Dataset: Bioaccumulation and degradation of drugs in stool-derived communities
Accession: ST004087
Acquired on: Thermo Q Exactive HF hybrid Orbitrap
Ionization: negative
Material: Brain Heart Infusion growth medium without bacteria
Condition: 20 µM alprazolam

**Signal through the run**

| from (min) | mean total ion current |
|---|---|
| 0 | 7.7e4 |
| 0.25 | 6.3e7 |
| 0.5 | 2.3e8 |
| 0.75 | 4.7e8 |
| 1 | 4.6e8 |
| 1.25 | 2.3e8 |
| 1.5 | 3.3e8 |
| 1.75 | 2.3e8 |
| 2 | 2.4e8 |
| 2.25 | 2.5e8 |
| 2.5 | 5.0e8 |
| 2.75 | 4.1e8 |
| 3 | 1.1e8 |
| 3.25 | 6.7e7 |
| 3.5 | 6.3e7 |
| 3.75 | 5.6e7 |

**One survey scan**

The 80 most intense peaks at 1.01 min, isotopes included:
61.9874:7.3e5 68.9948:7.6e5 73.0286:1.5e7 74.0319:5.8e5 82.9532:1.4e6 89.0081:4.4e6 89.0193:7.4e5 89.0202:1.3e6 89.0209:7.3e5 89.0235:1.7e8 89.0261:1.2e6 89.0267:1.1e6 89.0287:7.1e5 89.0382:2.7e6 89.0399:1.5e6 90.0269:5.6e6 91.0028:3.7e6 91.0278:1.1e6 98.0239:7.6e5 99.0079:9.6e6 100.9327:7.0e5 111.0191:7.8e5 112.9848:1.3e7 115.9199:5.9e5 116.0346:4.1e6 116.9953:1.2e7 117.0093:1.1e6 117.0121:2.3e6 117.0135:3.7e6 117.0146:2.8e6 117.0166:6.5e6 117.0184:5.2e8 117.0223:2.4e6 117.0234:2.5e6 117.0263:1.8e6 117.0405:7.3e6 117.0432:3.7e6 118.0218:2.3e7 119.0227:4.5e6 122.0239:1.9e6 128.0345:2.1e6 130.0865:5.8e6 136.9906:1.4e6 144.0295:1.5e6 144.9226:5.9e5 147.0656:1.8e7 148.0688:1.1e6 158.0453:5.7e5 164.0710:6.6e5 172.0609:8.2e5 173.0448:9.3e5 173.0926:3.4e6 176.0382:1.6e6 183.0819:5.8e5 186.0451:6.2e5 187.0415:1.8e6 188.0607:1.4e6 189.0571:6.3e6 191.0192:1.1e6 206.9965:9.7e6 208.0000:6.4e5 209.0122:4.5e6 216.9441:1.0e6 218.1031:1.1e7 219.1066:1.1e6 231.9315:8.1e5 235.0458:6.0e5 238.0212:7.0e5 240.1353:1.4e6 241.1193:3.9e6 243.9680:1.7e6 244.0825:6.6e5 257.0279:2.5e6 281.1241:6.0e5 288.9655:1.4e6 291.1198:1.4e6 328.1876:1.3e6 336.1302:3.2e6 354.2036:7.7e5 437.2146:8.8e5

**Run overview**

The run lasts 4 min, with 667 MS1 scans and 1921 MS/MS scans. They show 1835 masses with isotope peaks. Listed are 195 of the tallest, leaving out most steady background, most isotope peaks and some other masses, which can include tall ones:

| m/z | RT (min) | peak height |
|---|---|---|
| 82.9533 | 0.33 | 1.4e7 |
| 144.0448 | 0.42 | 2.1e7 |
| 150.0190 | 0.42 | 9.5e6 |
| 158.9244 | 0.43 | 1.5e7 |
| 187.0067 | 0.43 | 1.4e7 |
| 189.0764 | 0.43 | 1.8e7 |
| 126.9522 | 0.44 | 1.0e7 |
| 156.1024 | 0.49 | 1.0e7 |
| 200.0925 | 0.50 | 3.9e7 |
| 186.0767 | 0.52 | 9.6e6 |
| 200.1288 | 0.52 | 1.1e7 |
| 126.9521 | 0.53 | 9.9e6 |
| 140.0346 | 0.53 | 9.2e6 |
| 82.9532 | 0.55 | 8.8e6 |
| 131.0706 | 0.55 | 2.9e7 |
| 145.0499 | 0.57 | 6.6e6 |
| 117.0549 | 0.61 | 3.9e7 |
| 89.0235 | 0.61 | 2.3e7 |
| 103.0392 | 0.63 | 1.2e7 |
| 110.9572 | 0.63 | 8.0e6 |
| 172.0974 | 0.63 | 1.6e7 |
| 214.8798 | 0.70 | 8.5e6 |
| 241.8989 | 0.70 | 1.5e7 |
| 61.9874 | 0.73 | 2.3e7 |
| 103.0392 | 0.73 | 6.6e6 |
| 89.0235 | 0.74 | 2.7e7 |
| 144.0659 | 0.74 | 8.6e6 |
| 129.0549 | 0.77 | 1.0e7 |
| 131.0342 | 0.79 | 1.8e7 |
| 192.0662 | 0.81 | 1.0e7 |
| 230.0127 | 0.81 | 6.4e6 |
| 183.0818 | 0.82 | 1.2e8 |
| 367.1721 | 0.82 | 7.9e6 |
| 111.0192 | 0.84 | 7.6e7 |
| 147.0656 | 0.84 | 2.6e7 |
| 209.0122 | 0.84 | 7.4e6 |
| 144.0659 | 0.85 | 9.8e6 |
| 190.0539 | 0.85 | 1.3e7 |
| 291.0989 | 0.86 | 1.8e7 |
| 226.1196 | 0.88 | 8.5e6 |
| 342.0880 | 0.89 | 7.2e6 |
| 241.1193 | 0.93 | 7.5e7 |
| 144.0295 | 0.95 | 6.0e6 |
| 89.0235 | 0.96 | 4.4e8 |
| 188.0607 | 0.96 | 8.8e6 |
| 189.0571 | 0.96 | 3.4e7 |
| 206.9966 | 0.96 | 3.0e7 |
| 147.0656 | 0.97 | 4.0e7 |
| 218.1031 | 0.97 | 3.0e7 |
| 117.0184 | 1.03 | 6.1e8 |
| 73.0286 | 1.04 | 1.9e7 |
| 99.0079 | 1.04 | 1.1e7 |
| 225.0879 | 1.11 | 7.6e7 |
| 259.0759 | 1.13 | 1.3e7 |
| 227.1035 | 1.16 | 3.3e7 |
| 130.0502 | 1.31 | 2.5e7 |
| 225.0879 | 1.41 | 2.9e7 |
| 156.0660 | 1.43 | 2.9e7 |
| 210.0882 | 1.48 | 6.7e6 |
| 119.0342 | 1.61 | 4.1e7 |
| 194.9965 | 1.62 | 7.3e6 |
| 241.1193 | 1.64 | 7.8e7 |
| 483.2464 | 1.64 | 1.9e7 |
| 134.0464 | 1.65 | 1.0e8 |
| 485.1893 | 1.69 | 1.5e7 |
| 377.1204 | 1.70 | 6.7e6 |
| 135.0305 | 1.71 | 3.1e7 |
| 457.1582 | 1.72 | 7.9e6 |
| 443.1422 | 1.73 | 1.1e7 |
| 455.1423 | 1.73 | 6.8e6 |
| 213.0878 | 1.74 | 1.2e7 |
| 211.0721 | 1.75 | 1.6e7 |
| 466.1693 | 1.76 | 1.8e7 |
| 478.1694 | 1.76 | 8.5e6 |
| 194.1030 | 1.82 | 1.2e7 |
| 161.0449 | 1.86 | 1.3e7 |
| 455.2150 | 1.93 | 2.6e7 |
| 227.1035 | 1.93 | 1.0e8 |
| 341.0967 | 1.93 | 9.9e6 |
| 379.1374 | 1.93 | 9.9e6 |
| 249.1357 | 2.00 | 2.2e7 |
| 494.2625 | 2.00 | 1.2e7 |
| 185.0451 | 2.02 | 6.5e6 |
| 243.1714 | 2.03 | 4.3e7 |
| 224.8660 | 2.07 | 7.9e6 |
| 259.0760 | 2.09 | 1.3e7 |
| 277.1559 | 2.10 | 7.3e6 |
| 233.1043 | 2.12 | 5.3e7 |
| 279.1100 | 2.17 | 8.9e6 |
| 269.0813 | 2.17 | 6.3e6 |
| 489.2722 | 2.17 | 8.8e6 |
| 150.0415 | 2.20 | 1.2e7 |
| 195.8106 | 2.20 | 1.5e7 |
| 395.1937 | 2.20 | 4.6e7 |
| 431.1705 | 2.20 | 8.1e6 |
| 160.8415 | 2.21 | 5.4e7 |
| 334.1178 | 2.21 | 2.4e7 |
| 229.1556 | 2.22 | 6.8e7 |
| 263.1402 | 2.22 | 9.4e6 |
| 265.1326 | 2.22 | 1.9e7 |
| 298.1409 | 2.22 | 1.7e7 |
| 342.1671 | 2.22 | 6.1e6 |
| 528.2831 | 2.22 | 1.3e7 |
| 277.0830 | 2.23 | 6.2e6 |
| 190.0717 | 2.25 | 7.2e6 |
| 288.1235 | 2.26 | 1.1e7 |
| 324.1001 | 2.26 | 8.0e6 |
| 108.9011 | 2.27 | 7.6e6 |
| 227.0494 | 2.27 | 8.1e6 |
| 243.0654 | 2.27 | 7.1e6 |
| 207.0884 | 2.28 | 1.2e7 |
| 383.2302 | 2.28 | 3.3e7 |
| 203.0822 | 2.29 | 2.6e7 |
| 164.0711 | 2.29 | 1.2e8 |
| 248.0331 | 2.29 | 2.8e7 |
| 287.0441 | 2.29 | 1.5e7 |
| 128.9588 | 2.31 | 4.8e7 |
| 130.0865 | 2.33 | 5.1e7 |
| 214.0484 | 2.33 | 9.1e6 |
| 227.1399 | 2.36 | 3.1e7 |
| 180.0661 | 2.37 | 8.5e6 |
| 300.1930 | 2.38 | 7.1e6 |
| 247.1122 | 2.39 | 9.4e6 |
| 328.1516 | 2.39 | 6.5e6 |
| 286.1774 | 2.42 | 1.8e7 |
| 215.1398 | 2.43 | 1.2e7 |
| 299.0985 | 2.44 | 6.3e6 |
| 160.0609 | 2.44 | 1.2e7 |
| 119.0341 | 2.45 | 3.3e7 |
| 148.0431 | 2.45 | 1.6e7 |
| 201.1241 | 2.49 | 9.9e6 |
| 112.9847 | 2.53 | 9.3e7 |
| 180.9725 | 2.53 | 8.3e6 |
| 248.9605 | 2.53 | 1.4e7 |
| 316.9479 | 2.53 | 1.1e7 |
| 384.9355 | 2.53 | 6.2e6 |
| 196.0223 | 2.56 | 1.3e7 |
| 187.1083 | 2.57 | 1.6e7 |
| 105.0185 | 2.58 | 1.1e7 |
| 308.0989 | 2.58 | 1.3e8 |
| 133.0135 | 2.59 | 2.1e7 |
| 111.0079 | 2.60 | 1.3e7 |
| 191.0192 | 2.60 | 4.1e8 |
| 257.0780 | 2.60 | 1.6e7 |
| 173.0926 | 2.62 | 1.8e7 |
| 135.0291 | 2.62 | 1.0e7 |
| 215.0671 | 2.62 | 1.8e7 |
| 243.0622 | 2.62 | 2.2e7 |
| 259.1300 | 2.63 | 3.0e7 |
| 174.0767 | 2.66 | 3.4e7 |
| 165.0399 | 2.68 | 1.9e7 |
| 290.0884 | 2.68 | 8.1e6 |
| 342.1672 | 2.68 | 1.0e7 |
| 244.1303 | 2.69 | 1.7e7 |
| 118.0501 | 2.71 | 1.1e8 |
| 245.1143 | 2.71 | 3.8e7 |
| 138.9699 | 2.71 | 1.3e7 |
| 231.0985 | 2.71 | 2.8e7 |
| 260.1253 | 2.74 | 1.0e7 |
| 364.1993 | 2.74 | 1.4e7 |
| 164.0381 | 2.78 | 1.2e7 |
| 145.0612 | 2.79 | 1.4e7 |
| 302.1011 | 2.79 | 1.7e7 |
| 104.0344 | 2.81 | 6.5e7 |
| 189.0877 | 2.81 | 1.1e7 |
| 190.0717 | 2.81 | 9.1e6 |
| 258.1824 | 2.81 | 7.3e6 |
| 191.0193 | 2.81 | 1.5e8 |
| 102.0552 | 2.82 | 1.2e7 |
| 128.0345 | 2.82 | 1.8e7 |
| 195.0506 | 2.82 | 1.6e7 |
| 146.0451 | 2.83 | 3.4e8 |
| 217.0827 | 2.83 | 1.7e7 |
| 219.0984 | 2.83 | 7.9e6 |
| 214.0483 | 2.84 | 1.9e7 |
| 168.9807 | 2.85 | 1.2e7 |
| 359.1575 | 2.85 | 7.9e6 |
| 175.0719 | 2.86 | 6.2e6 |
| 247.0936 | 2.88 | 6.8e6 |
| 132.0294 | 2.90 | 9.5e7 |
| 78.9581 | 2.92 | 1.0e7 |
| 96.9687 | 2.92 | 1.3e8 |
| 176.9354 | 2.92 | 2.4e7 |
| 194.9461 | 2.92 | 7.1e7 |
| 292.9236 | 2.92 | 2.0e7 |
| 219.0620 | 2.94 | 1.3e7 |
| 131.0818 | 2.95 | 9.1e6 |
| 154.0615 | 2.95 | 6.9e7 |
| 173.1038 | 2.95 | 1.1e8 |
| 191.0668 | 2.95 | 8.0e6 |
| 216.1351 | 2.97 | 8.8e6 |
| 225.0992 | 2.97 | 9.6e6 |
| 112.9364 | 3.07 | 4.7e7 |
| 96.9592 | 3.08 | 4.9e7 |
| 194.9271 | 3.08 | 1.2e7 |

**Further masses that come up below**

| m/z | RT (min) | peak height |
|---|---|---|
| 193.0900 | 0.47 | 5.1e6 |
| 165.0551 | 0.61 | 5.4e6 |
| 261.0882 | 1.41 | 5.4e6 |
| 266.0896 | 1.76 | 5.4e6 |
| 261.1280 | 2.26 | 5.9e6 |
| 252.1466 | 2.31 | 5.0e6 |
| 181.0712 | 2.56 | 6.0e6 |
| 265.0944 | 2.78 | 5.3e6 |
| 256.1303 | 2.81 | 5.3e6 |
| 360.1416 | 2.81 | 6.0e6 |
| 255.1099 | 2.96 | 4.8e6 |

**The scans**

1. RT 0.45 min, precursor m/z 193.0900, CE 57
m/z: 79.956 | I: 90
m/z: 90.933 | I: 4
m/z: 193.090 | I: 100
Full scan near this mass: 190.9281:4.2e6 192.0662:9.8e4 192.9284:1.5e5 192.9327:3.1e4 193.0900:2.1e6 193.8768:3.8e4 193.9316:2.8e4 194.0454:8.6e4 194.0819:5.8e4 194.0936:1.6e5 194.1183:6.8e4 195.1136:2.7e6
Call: [M-H]- of C8H18O3S; best candidate, uncertain: octane-1-sulfonic acid, CCCCCCCCS(=O)(=O)O.
Structure candidates for C8H18O3S [M-H]-, most likely first:
  0.66 octane-1-sulfonic acid, CCCCCCCCS(=O)(=O)O
  0.34 other

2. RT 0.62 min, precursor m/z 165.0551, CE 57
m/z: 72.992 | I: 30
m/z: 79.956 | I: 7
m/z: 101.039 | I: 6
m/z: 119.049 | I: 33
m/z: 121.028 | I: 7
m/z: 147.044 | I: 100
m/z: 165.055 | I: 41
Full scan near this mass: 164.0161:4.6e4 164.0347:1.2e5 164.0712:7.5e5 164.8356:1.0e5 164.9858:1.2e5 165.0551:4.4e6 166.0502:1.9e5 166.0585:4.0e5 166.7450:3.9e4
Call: [M-H]-, C9H10O3, O=C(O)C(O)Cc1ccccc1, 3-phenyllactic acid [level 2] Ambiguous: Tropic acid (O=C(O)C(CO)c1ccccc1) fits too.

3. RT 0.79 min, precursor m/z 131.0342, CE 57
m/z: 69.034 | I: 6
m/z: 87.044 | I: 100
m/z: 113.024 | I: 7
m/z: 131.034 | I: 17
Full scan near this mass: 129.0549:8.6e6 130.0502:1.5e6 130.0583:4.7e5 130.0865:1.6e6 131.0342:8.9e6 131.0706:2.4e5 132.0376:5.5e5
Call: Mass differences fit CO2 to 87.044. Assigned ions: 113.024 C5H5O3-, 87.044 C4H7O2-, 69.034 C4H5O-. [M-H]- of C5H8O4; best candidate, uncertain: Glutaric acid, O=C(O)CCCC(=O)O.
Structure candidates for C5H8O4 [M-H]-, most likely first:
  0.65 Glutaric acid, O=C(O)CCCC(=O)O
  0.04 Methylsuccinic acid, CC(CC(=O)O)C(=O)O
  0.03 2-hydroxy-2-methyl-3-oxobutanoic acid, CC(=O)C(C)(O)C(=O)O
  0.28 other

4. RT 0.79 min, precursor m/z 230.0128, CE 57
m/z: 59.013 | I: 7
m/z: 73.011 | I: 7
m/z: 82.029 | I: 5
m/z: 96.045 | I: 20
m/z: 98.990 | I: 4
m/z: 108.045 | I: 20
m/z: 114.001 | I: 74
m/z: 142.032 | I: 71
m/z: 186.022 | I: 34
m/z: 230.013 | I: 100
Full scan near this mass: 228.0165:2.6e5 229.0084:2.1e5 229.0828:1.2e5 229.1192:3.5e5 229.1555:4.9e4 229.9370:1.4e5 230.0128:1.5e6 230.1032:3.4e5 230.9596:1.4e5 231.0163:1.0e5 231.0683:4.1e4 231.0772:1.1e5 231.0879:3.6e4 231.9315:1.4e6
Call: Mass differences fit CO2 to 186.022. Peaks explained: 186.022 C7H8NO3S-, 142.032 C6H8NOS-, 114.001 C4H4NOS-, 108.045 C6H6NO-. [M-H]- of C8H9NO5S; best candidate, uncertain: O=C(O)C1CSC2(C(=O)O)CCC(=O)N12. Likely class: Carboxylic acids and derivatives.
Structure candidates for C8H9NO5S [M-H]-, most likely first:
  0.54 O=C(O)C1CSC2(C(=O)O)CCC(=O)N12
  0.46 other

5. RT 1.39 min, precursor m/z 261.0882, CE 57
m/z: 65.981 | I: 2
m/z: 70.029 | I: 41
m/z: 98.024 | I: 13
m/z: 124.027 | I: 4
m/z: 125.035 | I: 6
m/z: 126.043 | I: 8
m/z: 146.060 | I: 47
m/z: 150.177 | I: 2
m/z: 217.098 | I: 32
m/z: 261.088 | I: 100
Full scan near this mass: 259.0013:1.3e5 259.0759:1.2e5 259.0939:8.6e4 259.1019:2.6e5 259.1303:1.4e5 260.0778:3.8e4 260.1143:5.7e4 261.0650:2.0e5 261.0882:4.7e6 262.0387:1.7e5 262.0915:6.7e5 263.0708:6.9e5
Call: Mass differences fit CO2 to 217.098. Fragment formulas: 146.060 C9H8NO-, 70.029 C3H4NO-. Tentatively O=C(O)CC1NC(=O)C(Cc2ccccc2)NC1=O or a related isomer (C13H14N2O4, [M-H]-). Likely class: Carboxylic acids and derivatives.

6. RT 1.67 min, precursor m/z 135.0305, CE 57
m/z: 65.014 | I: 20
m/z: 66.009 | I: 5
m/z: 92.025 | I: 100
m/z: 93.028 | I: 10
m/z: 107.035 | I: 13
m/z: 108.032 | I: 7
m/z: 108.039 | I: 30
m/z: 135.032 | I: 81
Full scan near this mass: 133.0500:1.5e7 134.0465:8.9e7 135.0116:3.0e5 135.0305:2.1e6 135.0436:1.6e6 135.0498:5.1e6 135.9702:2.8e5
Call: Assigned product ions: 107.035 C4H3N4-, 92.025 C4H2N3-, 65.014 C3HN2-. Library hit: Hypoxanthine; C5H4N4O; [M-H]-; O=c1[nH]cnc2[nH]cnc12.

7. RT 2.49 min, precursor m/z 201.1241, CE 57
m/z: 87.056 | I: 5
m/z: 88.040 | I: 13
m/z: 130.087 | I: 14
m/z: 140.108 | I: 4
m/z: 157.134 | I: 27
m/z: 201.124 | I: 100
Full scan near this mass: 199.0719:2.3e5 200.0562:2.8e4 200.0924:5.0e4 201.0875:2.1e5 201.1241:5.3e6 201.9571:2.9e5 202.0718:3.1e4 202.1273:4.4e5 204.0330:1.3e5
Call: Peaks explained: 157.134 C8H17N2O-, 140.108 C8H14NO-, 130.087 C6H12NO2-, 87.056 C3H7N2O-. Putatively Ala-Leu (C9H18N2O3, [M-H]-): C(=O)(O)C(CC(C)C)NC(=O)C(C)N Ambiguous: Ala-Ile (CCC(C)C(NC(=O)C(C)N)C(=O)O) fits too.

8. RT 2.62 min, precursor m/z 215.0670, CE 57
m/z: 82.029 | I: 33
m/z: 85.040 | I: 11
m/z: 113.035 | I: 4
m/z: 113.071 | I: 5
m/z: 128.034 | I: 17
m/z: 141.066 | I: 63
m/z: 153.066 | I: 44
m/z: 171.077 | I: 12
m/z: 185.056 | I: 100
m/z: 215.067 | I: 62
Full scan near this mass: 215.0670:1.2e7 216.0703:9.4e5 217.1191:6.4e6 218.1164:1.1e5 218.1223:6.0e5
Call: Mass differences fit CH2O to 185.056, CO2 to 171.077, C2H2O3 to 141.066. [M-H]- of C8H12N2O5; probably O=C1CCC(C(=O)NC(CO)C(=O)O)N1 or a near isomer. Likely class: Carboxylic acids and derivatives.

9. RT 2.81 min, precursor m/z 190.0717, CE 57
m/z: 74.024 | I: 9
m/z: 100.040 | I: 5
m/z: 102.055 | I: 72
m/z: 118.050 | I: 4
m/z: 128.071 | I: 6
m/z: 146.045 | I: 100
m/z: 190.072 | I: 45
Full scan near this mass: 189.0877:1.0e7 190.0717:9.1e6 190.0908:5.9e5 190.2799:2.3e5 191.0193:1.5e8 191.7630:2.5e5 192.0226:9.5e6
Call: Assigned ions: 146.045 C5H8NO4-, 102.055 C4H8NO2-, 74.024 C2H4NO2-. [M-H]- of C7H13NO5; best candidate, uncertain: N-lactoylthreonine, CC(O)C(=O)NC(C(=O)O)C(C)O.
Structure candidates for C7H13NO5 [M-H]-, most likely first:
  0.65 N-lactoylthreonine, CC(O)C(=O)NC(C(=O)O)C(C)O
  0.35 other

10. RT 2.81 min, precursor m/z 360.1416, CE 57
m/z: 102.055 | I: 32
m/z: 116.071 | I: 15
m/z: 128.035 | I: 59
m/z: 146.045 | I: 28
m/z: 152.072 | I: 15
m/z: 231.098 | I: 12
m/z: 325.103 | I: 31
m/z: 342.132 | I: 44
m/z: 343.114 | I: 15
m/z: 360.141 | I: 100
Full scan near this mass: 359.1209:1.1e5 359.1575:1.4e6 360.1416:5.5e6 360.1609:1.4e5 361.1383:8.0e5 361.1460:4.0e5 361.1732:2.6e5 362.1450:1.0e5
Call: Mass differences fit NH3 to 343.114, H2O to 342.132, H2O + NH3 to 325.103, C5H7NO3 to 231.098. Fragments: 342.132 C14H20N3O7-, 325.103 C14H17N2O7-, 146.045 C5H8NO4-, 128.035 C5H6NO3-, 116.071 C5H10NO2-, 102.055 C4H8NO2-. Tentatively Asp-Val-Glu, CC(C)C(NC(=O)C(N)CC(=O)O)C(=O)NC(CCC(=O)O)C(=O)O or a related isomer (C14H23N3O8, [M-H]-).

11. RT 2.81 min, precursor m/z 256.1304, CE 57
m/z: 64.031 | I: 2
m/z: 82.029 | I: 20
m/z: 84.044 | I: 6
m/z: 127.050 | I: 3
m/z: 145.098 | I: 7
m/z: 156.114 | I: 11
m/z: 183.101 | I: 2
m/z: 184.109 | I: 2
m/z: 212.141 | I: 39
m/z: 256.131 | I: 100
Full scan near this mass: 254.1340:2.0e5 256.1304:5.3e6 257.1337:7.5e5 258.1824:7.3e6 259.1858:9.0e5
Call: Mass differences fit CO2 to 212.141. Fragment formulas: 212.141 C10H18N3O2-, 82.029 C4H4NO-. Tentatively PyroGlu-Lys, NCCCCC(NC(=O)C1CCC(=O)N1)C(=O)O or a related isomer (C11H19N3O4, [M-H]-). Likely class: Carboxylic acids and derivatives.

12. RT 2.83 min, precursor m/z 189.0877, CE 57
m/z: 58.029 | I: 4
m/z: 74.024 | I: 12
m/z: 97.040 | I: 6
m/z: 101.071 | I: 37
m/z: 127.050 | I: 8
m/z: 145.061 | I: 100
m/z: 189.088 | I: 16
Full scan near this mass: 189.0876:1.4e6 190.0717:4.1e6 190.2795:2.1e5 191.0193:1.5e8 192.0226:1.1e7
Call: Assigned product ions: 145.061 C5H9N2O3-, 101.071 C4H9N2O-, 74.024 C2H4NO2-. Tentatively alanyl-threonine, CC(N)C(=O)NC(C(=O)O)C(C)O or a related isomer (C7H14N2O4, [M-H]-).

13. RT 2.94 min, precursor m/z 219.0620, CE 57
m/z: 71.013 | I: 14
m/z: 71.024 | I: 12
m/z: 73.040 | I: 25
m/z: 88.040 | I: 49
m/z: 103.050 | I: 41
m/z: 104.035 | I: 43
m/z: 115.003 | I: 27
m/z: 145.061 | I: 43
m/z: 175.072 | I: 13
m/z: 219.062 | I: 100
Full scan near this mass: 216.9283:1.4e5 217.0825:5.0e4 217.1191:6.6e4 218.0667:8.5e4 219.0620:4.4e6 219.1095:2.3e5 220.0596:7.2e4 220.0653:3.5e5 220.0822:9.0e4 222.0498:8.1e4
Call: Mass differences fit CO2 to 175.072, C2H2O3 to 145.061. Assigned product ions: 145.061 C5H9N2O3-, 104.035 C3H6NO3-, 103.050 C3H7N2O2-, 88.040 C3H6NO2-. Tentatively H-ser-asp-oh, NC(CO)C(=O)NC(CC(=O)O)C(=O)O or a related isomer (C7H12N2O6, [M-H]-).

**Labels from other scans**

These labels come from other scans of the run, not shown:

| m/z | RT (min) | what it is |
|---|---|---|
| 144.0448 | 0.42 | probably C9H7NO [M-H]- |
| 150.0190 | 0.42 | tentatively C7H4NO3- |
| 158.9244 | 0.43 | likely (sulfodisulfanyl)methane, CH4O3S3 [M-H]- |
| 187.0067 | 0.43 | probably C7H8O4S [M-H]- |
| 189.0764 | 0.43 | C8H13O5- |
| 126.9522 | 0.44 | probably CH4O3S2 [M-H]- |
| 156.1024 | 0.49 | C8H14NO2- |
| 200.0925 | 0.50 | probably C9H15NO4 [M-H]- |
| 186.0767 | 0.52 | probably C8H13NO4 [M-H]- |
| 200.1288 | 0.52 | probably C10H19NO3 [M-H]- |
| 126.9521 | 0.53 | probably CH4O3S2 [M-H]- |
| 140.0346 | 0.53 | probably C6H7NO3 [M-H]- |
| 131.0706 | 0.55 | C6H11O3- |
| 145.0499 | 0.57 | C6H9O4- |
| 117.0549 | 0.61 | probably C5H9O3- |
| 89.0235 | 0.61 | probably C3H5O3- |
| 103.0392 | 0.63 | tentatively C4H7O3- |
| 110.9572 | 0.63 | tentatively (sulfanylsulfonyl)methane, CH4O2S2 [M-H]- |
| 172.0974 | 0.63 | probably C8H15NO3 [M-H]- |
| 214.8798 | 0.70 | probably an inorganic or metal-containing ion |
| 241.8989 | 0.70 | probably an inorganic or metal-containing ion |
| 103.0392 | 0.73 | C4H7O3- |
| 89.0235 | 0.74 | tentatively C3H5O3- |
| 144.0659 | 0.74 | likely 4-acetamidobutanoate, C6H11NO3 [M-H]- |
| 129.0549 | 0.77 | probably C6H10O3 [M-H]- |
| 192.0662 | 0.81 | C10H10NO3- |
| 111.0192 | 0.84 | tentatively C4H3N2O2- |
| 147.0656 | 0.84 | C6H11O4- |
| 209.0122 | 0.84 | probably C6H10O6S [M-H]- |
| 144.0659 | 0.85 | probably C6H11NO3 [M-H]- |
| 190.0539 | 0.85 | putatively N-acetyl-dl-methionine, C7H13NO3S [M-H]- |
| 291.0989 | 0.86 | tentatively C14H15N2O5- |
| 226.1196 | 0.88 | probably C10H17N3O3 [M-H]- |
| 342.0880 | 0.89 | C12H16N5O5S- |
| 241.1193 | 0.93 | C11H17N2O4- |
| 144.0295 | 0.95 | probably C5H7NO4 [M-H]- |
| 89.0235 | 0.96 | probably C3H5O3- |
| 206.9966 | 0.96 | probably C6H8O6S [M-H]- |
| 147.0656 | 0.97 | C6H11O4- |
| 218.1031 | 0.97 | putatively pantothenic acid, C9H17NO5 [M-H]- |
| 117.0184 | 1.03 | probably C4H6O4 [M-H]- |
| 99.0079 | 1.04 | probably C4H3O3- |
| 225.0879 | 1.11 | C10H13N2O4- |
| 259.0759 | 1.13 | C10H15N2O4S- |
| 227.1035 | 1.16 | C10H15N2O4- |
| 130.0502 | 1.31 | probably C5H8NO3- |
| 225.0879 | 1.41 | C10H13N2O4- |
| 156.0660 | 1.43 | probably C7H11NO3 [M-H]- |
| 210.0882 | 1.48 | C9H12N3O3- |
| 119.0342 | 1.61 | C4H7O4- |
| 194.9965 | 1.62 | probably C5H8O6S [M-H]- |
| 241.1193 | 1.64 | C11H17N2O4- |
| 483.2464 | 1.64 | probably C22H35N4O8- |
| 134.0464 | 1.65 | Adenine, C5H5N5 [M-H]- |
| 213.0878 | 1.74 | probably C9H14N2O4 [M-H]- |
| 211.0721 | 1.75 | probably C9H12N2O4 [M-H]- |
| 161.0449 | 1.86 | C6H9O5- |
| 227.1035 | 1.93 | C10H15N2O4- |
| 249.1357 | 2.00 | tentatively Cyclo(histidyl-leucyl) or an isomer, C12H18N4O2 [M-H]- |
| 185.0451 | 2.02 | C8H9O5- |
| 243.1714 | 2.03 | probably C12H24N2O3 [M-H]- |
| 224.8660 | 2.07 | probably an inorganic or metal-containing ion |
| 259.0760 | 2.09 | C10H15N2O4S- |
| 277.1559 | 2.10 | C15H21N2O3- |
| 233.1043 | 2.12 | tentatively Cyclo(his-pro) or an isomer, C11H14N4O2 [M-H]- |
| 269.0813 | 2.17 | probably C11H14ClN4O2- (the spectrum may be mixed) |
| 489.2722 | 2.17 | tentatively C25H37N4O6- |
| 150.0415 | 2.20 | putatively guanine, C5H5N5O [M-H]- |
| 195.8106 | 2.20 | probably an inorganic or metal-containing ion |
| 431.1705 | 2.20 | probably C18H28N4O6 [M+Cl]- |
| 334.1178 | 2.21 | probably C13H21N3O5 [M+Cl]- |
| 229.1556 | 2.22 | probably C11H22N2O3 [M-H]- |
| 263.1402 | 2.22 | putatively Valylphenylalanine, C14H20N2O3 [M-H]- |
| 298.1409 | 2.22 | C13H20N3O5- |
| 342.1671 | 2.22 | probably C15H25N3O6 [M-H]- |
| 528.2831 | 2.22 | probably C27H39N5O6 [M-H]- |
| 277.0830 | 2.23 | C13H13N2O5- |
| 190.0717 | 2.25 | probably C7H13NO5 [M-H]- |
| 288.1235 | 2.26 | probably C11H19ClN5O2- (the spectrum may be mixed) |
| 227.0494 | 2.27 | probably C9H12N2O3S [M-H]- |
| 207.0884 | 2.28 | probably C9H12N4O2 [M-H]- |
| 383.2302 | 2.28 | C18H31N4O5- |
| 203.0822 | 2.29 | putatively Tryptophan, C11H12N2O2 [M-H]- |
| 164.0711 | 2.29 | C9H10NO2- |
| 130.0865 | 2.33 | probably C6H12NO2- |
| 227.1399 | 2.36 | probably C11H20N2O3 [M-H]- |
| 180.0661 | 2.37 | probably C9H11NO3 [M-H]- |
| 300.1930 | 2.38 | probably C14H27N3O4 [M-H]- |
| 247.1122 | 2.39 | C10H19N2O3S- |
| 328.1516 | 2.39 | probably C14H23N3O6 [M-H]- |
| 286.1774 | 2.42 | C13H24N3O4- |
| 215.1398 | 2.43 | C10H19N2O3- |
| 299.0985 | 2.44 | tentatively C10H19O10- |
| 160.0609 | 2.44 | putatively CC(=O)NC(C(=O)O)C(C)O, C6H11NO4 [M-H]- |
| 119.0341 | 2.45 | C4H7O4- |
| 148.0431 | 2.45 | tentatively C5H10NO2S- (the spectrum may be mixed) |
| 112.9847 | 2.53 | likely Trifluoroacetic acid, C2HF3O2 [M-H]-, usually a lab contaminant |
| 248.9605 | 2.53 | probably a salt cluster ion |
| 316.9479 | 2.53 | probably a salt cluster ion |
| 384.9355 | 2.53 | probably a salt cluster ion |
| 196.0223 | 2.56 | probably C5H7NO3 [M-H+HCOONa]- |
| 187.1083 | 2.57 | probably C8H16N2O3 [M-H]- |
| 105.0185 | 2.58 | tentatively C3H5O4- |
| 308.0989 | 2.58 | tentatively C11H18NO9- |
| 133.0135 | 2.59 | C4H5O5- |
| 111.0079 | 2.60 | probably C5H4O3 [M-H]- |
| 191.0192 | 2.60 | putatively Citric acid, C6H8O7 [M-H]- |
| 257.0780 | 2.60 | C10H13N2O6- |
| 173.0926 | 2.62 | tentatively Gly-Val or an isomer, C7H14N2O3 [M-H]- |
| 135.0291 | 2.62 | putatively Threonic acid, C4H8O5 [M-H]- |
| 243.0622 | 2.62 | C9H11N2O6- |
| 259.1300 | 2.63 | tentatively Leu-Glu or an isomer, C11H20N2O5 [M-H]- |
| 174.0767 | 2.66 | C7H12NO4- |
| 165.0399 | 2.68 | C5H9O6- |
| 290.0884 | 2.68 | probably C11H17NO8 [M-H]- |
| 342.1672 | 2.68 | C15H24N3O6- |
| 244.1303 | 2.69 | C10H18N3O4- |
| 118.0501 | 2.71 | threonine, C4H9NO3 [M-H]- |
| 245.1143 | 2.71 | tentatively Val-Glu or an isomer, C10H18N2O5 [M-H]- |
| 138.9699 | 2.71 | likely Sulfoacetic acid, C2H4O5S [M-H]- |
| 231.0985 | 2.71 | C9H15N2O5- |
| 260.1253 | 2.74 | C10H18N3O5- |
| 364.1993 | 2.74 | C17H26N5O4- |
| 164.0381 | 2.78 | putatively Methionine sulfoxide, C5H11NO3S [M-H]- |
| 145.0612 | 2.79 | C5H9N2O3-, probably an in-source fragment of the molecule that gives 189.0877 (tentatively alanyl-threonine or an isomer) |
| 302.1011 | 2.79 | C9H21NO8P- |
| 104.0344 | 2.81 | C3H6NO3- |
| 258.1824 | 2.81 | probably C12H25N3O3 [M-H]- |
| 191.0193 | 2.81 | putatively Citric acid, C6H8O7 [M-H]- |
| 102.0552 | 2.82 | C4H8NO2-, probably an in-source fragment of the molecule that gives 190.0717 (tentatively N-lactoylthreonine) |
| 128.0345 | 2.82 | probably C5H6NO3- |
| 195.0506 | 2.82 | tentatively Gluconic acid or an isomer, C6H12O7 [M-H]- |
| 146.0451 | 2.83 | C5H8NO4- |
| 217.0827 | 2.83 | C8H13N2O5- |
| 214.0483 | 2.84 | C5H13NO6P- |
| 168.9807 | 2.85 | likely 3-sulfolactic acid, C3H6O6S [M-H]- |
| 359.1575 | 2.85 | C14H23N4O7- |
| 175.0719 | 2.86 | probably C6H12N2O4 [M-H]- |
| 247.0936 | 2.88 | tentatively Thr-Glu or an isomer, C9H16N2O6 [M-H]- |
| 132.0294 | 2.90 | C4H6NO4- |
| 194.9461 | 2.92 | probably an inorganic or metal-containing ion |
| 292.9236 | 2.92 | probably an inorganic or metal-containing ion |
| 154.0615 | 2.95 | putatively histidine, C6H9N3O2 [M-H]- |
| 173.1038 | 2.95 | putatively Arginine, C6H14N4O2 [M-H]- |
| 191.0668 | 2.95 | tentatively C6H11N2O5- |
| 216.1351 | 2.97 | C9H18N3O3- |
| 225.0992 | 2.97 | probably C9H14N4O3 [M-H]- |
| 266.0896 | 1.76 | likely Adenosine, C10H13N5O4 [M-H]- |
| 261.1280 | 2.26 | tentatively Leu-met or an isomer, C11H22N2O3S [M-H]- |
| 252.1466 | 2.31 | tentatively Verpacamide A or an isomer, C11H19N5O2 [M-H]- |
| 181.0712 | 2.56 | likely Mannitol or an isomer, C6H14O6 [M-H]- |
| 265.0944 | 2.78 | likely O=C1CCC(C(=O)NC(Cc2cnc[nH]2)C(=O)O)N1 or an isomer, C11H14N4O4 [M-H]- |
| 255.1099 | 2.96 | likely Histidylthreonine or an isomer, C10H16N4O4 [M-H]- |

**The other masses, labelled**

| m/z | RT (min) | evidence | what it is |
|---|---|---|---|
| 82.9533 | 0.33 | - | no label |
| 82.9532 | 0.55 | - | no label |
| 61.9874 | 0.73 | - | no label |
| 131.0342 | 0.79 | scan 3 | tentatively Glutaric acid, C5H8O4 [M-H]- |
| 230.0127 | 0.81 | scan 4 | tentatively O=C(O)C1CSC2(C(=O)O)CCC(=O)N12, C8H9NO5S [M-H]- |
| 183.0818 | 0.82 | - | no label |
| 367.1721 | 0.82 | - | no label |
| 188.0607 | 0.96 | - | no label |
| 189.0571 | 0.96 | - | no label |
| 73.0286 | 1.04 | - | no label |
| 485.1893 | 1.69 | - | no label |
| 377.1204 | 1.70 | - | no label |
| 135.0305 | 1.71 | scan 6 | putatively Hypoxanthine, C5H4N4O [M-H]- |
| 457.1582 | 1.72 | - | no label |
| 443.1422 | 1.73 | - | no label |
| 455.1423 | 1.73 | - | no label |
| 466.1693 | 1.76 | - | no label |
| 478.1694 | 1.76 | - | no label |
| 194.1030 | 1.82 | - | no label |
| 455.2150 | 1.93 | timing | probably [2M-H]- of the molecule that gives 227.1035 (C10H16N2O4) |
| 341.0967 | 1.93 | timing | probably [M+CF3COO]- of the molecule that gives 227.1035 (C10H16N2O4) |
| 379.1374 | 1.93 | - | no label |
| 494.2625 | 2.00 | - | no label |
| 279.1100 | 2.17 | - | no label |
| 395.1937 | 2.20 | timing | probably [M-H]- of the molecule that gives 431.1705 (C18H28N4O6) |
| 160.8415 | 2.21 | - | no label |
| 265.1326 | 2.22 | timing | probably [M+Cl]- of the molecule that gives 229.1556 (C11H22N2O3) |
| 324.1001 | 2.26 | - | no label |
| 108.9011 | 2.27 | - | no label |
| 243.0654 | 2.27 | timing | probably [M+Cl]- of the molecule that gives 207.0884 (C9H12N4O2) |
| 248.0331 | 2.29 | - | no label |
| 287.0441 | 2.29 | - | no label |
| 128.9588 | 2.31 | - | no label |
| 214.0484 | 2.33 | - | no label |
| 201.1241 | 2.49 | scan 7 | putatively Ala-Leu or an isomer, C9H18N2O3 [M-H]- |
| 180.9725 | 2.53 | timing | probably [M-H+HCOONa]- of the molecule that gives 112.9847 (likely Trifluoroacetic acid), usually a lab contaminant |
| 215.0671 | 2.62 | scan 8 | likely O=C1CCC(C(=O)NC(CO)C(=O)O)N1 or an isomer, C8H12N2O5 [M-H]- |
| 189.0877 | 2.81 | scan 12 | tentatively alanyl-threonine or an isomer, C7H14N2O4 [M-H]- |
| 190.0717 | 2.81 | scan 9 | tentatively N-lactoylthreonine, C7H13NO5 [M-H]- |
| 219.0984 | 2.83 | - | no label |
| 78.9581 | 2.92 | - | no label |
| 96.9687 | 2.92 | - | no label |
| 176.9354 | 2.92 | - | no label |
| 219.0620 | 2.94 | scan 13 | tentatively H-ser-asp-oh or an isomer, C7H12N2O6 [M-H]- |
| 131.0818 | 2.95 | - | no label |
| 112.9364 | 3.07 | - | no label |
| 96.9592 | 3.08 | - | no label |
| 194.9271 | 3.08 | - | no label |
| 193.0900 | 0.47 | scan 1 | tentatively octane-1-sulfonic acid, C8H18O3S [M-H]-, usually a lab contaminant |
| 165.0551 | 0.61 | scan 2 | putatively 3-phenyllactic acid or an isomer, C9H10O3 [M-H]- |
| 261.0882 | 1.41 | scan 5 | tentatively O=C(O)CC1NC(=O)C(Cc2ccccc2)NC1=O or an isomer, C13H14N2O4 [M-H]- |
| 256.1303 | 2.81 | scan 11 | tentatively PyroGlu-Lys or an isomer, C11H19N3O4 [M-H]- |
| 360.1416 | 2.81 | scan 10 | tentatively Asp-Val-Glu or an isomer, C14H23N3O8 [M-H]- |

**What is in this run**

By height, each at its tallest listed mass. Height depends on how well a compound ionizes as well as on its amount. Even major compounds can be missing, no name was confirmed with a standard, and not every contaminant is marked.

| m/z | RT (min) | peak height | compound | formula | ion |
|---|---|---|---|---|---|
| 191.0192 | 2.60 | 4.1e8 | putatively Citric acid | C6H8O7 | [M-H]- |
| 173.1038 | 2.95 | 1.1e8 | putatively Arginine | C6H14N4O2 | [M-H]- |
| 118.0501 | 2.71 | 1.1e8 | threonine | C4H9NO3 | [M-H]- |
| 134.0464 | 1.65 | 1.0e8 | Adenine | C5H5N5 | [M-H]- |
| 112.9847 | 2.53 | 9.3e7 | likely Trifluoroacetic acid, usually a lab contaminant | C2HF3O2 | [M-H]- |
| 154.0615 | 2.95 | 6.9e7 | putatively histidine | C6H9N3O2 | [M-H]- |
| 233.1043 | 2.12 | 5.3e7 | tentatively Cyclo(his-pro) or an isomer | C11H14N4O2 | [M-H]- |
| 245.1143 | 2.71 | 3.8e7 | tentatively Val-Glu or an isomer | C10H18N2O5 | [M-H]- |
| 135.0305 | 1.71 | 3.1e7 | putatively Hypoxanthine | C5H4N4O | [M-H]- |
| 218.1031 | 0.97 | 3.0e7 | putatively pantothenic acid | C9H17NO5 | [M-H]- |
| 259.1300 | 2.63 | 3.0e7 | tentatively Leu-Glu or an isomer | C11H20N2O5 | [M-H]- |
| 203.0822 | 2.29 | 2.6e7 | putatively Tryptophan | C11H12N2O2 | [M-H]- |
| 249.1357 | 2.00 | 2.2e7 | tentatively Cyclo(histidyl-leucyl) or an isomer | C12H18N4O2 | [M-H]- |
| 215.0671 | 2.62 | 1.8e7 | likely O=C1CCC(C(=O)NC(CO)C(=O)O)N1 or an isomer | C8H12N2O5 | [M-H]- |
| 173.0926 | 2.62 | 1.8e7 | tentatively Gly-Val or an isomer | C7H14N2O3 | [M-H]- |
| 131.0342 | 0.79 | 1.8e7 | tentatively Glutaric acid | C5H8O4 | [M-H]- |
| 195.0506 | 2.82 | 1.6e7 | tentatively Gluconic acid or an isomer | C6H12O7 | [M-H]- |
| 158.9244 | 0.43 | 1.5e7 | likely (sulfodisulfanyl)methane | CH4O3S3 | [M-H]- |
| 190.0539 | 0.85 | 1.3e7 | putatively N-acetyl-dl-methionine | C7H13NO3S | [M-H]- |
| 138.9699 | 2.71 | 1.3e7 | likely Sulfoacetic acid | C2H4O5S | [M-H]- |
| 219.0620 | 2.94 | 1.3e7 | tentatively H-ser-asp-oh or an isomer | C7H12N2O6 | [M-H]- |
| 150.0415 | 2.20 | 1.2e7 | putatively guanine | C5H5N5O | [M-H]- |
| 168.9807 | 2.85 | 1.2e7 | likely 3-sulfolactic acid | C3H6O6S | [M-H]- |
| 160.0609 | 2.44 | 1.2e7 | putatively CC(=O)NC(C(=O)O)C(C)O | C6H11NO4 | [M-H]- |
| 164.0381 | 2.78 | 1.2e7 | putatively Methionine sulfoxide | C5H11NO3S | [M-H]- |
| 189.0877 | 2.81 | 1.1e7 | tentatively alanyl-threonine or an isomer | C7H14N2O4 | [M-H]- |
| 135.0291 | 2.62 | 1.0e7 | putatively Threonic acid | C4H8O5 | [M-H]- |
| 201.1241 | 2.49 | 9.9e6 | putatively Ala-Leu or an isomer | C9H18N2O3 | [M-H]- |
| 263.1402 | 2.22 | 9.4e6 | putatively Valylphenylalanine | C14H20N2O3 | [M-H]- |
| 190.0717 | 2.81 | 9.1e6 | tentatively N-lactoylthreonine | C7H13NO5 | [M-H]- |
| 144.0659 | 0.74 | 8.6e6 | likely 4-acetamidobutanoate | C6H11NO3 | [M-H]- |
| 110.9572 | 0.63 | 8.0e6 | tentatively (sulfanylsulfonyl)methane | CH4O2S2 | [M-H]- |
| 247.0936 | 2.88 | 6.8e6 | tentatively Thr-Glu or an isomer | C9H16N2O6 | [M-H]- |
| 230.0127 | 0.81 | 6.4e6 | tentatively O=C(O)C1CSC2(C(=O)O)CCC(=O)N12 | C8H9NO5S | [M-H]- |
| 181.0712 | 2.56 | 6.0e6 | likely Mannitol or an isomer | C6H14O6 | [M-H]- |
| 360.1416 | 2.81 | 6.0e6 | tentatively Asp-Val-Glu or an isomer | C14H23N3O8 | [M-H]- |
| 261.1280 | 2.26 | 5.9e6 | tentatively Leu-met or an isomer | C11H22N2O3S | [M-H]- |
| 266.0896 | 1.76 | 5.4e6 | likely Adenosine | C10H13N5O4 | [M-H]- |
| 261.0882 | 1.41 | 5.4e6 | tentatively O=C(O)CC1NC(=O)C(Cc2ccccc2)NC1=O or an isomer | C13H14N2O4 | [M-H]- |
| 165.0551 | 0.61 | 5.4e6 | putatively 3-phenyllactic acid or an isomer | C9H10O3 | [M-H]- |
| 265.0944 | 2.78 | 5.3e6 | likely O=C1CCC(C(=O)NC(Cc2cnc[nH]2)C(=O)O)N1 or an isomer | C11H14N4O4 | [M-H]- |
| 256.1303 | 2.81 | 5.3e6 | tentatively PyroGlu-Lys or an isomer | C11H19N3O4 | [M-H]- |
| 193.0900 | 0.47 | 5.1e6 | tentatively octane-1-sulfonic acid, usually a lab contaminant | C8H18O3S | [M-H]- |
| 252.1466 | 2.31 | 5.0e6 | tentatively Verpacamide A or an isomer | C11H19N5O2 | [M-H]- |
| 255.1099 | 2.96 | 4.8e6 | likely Histidylthreonine or an isomer | C10H16N4O4 | [M-H]- |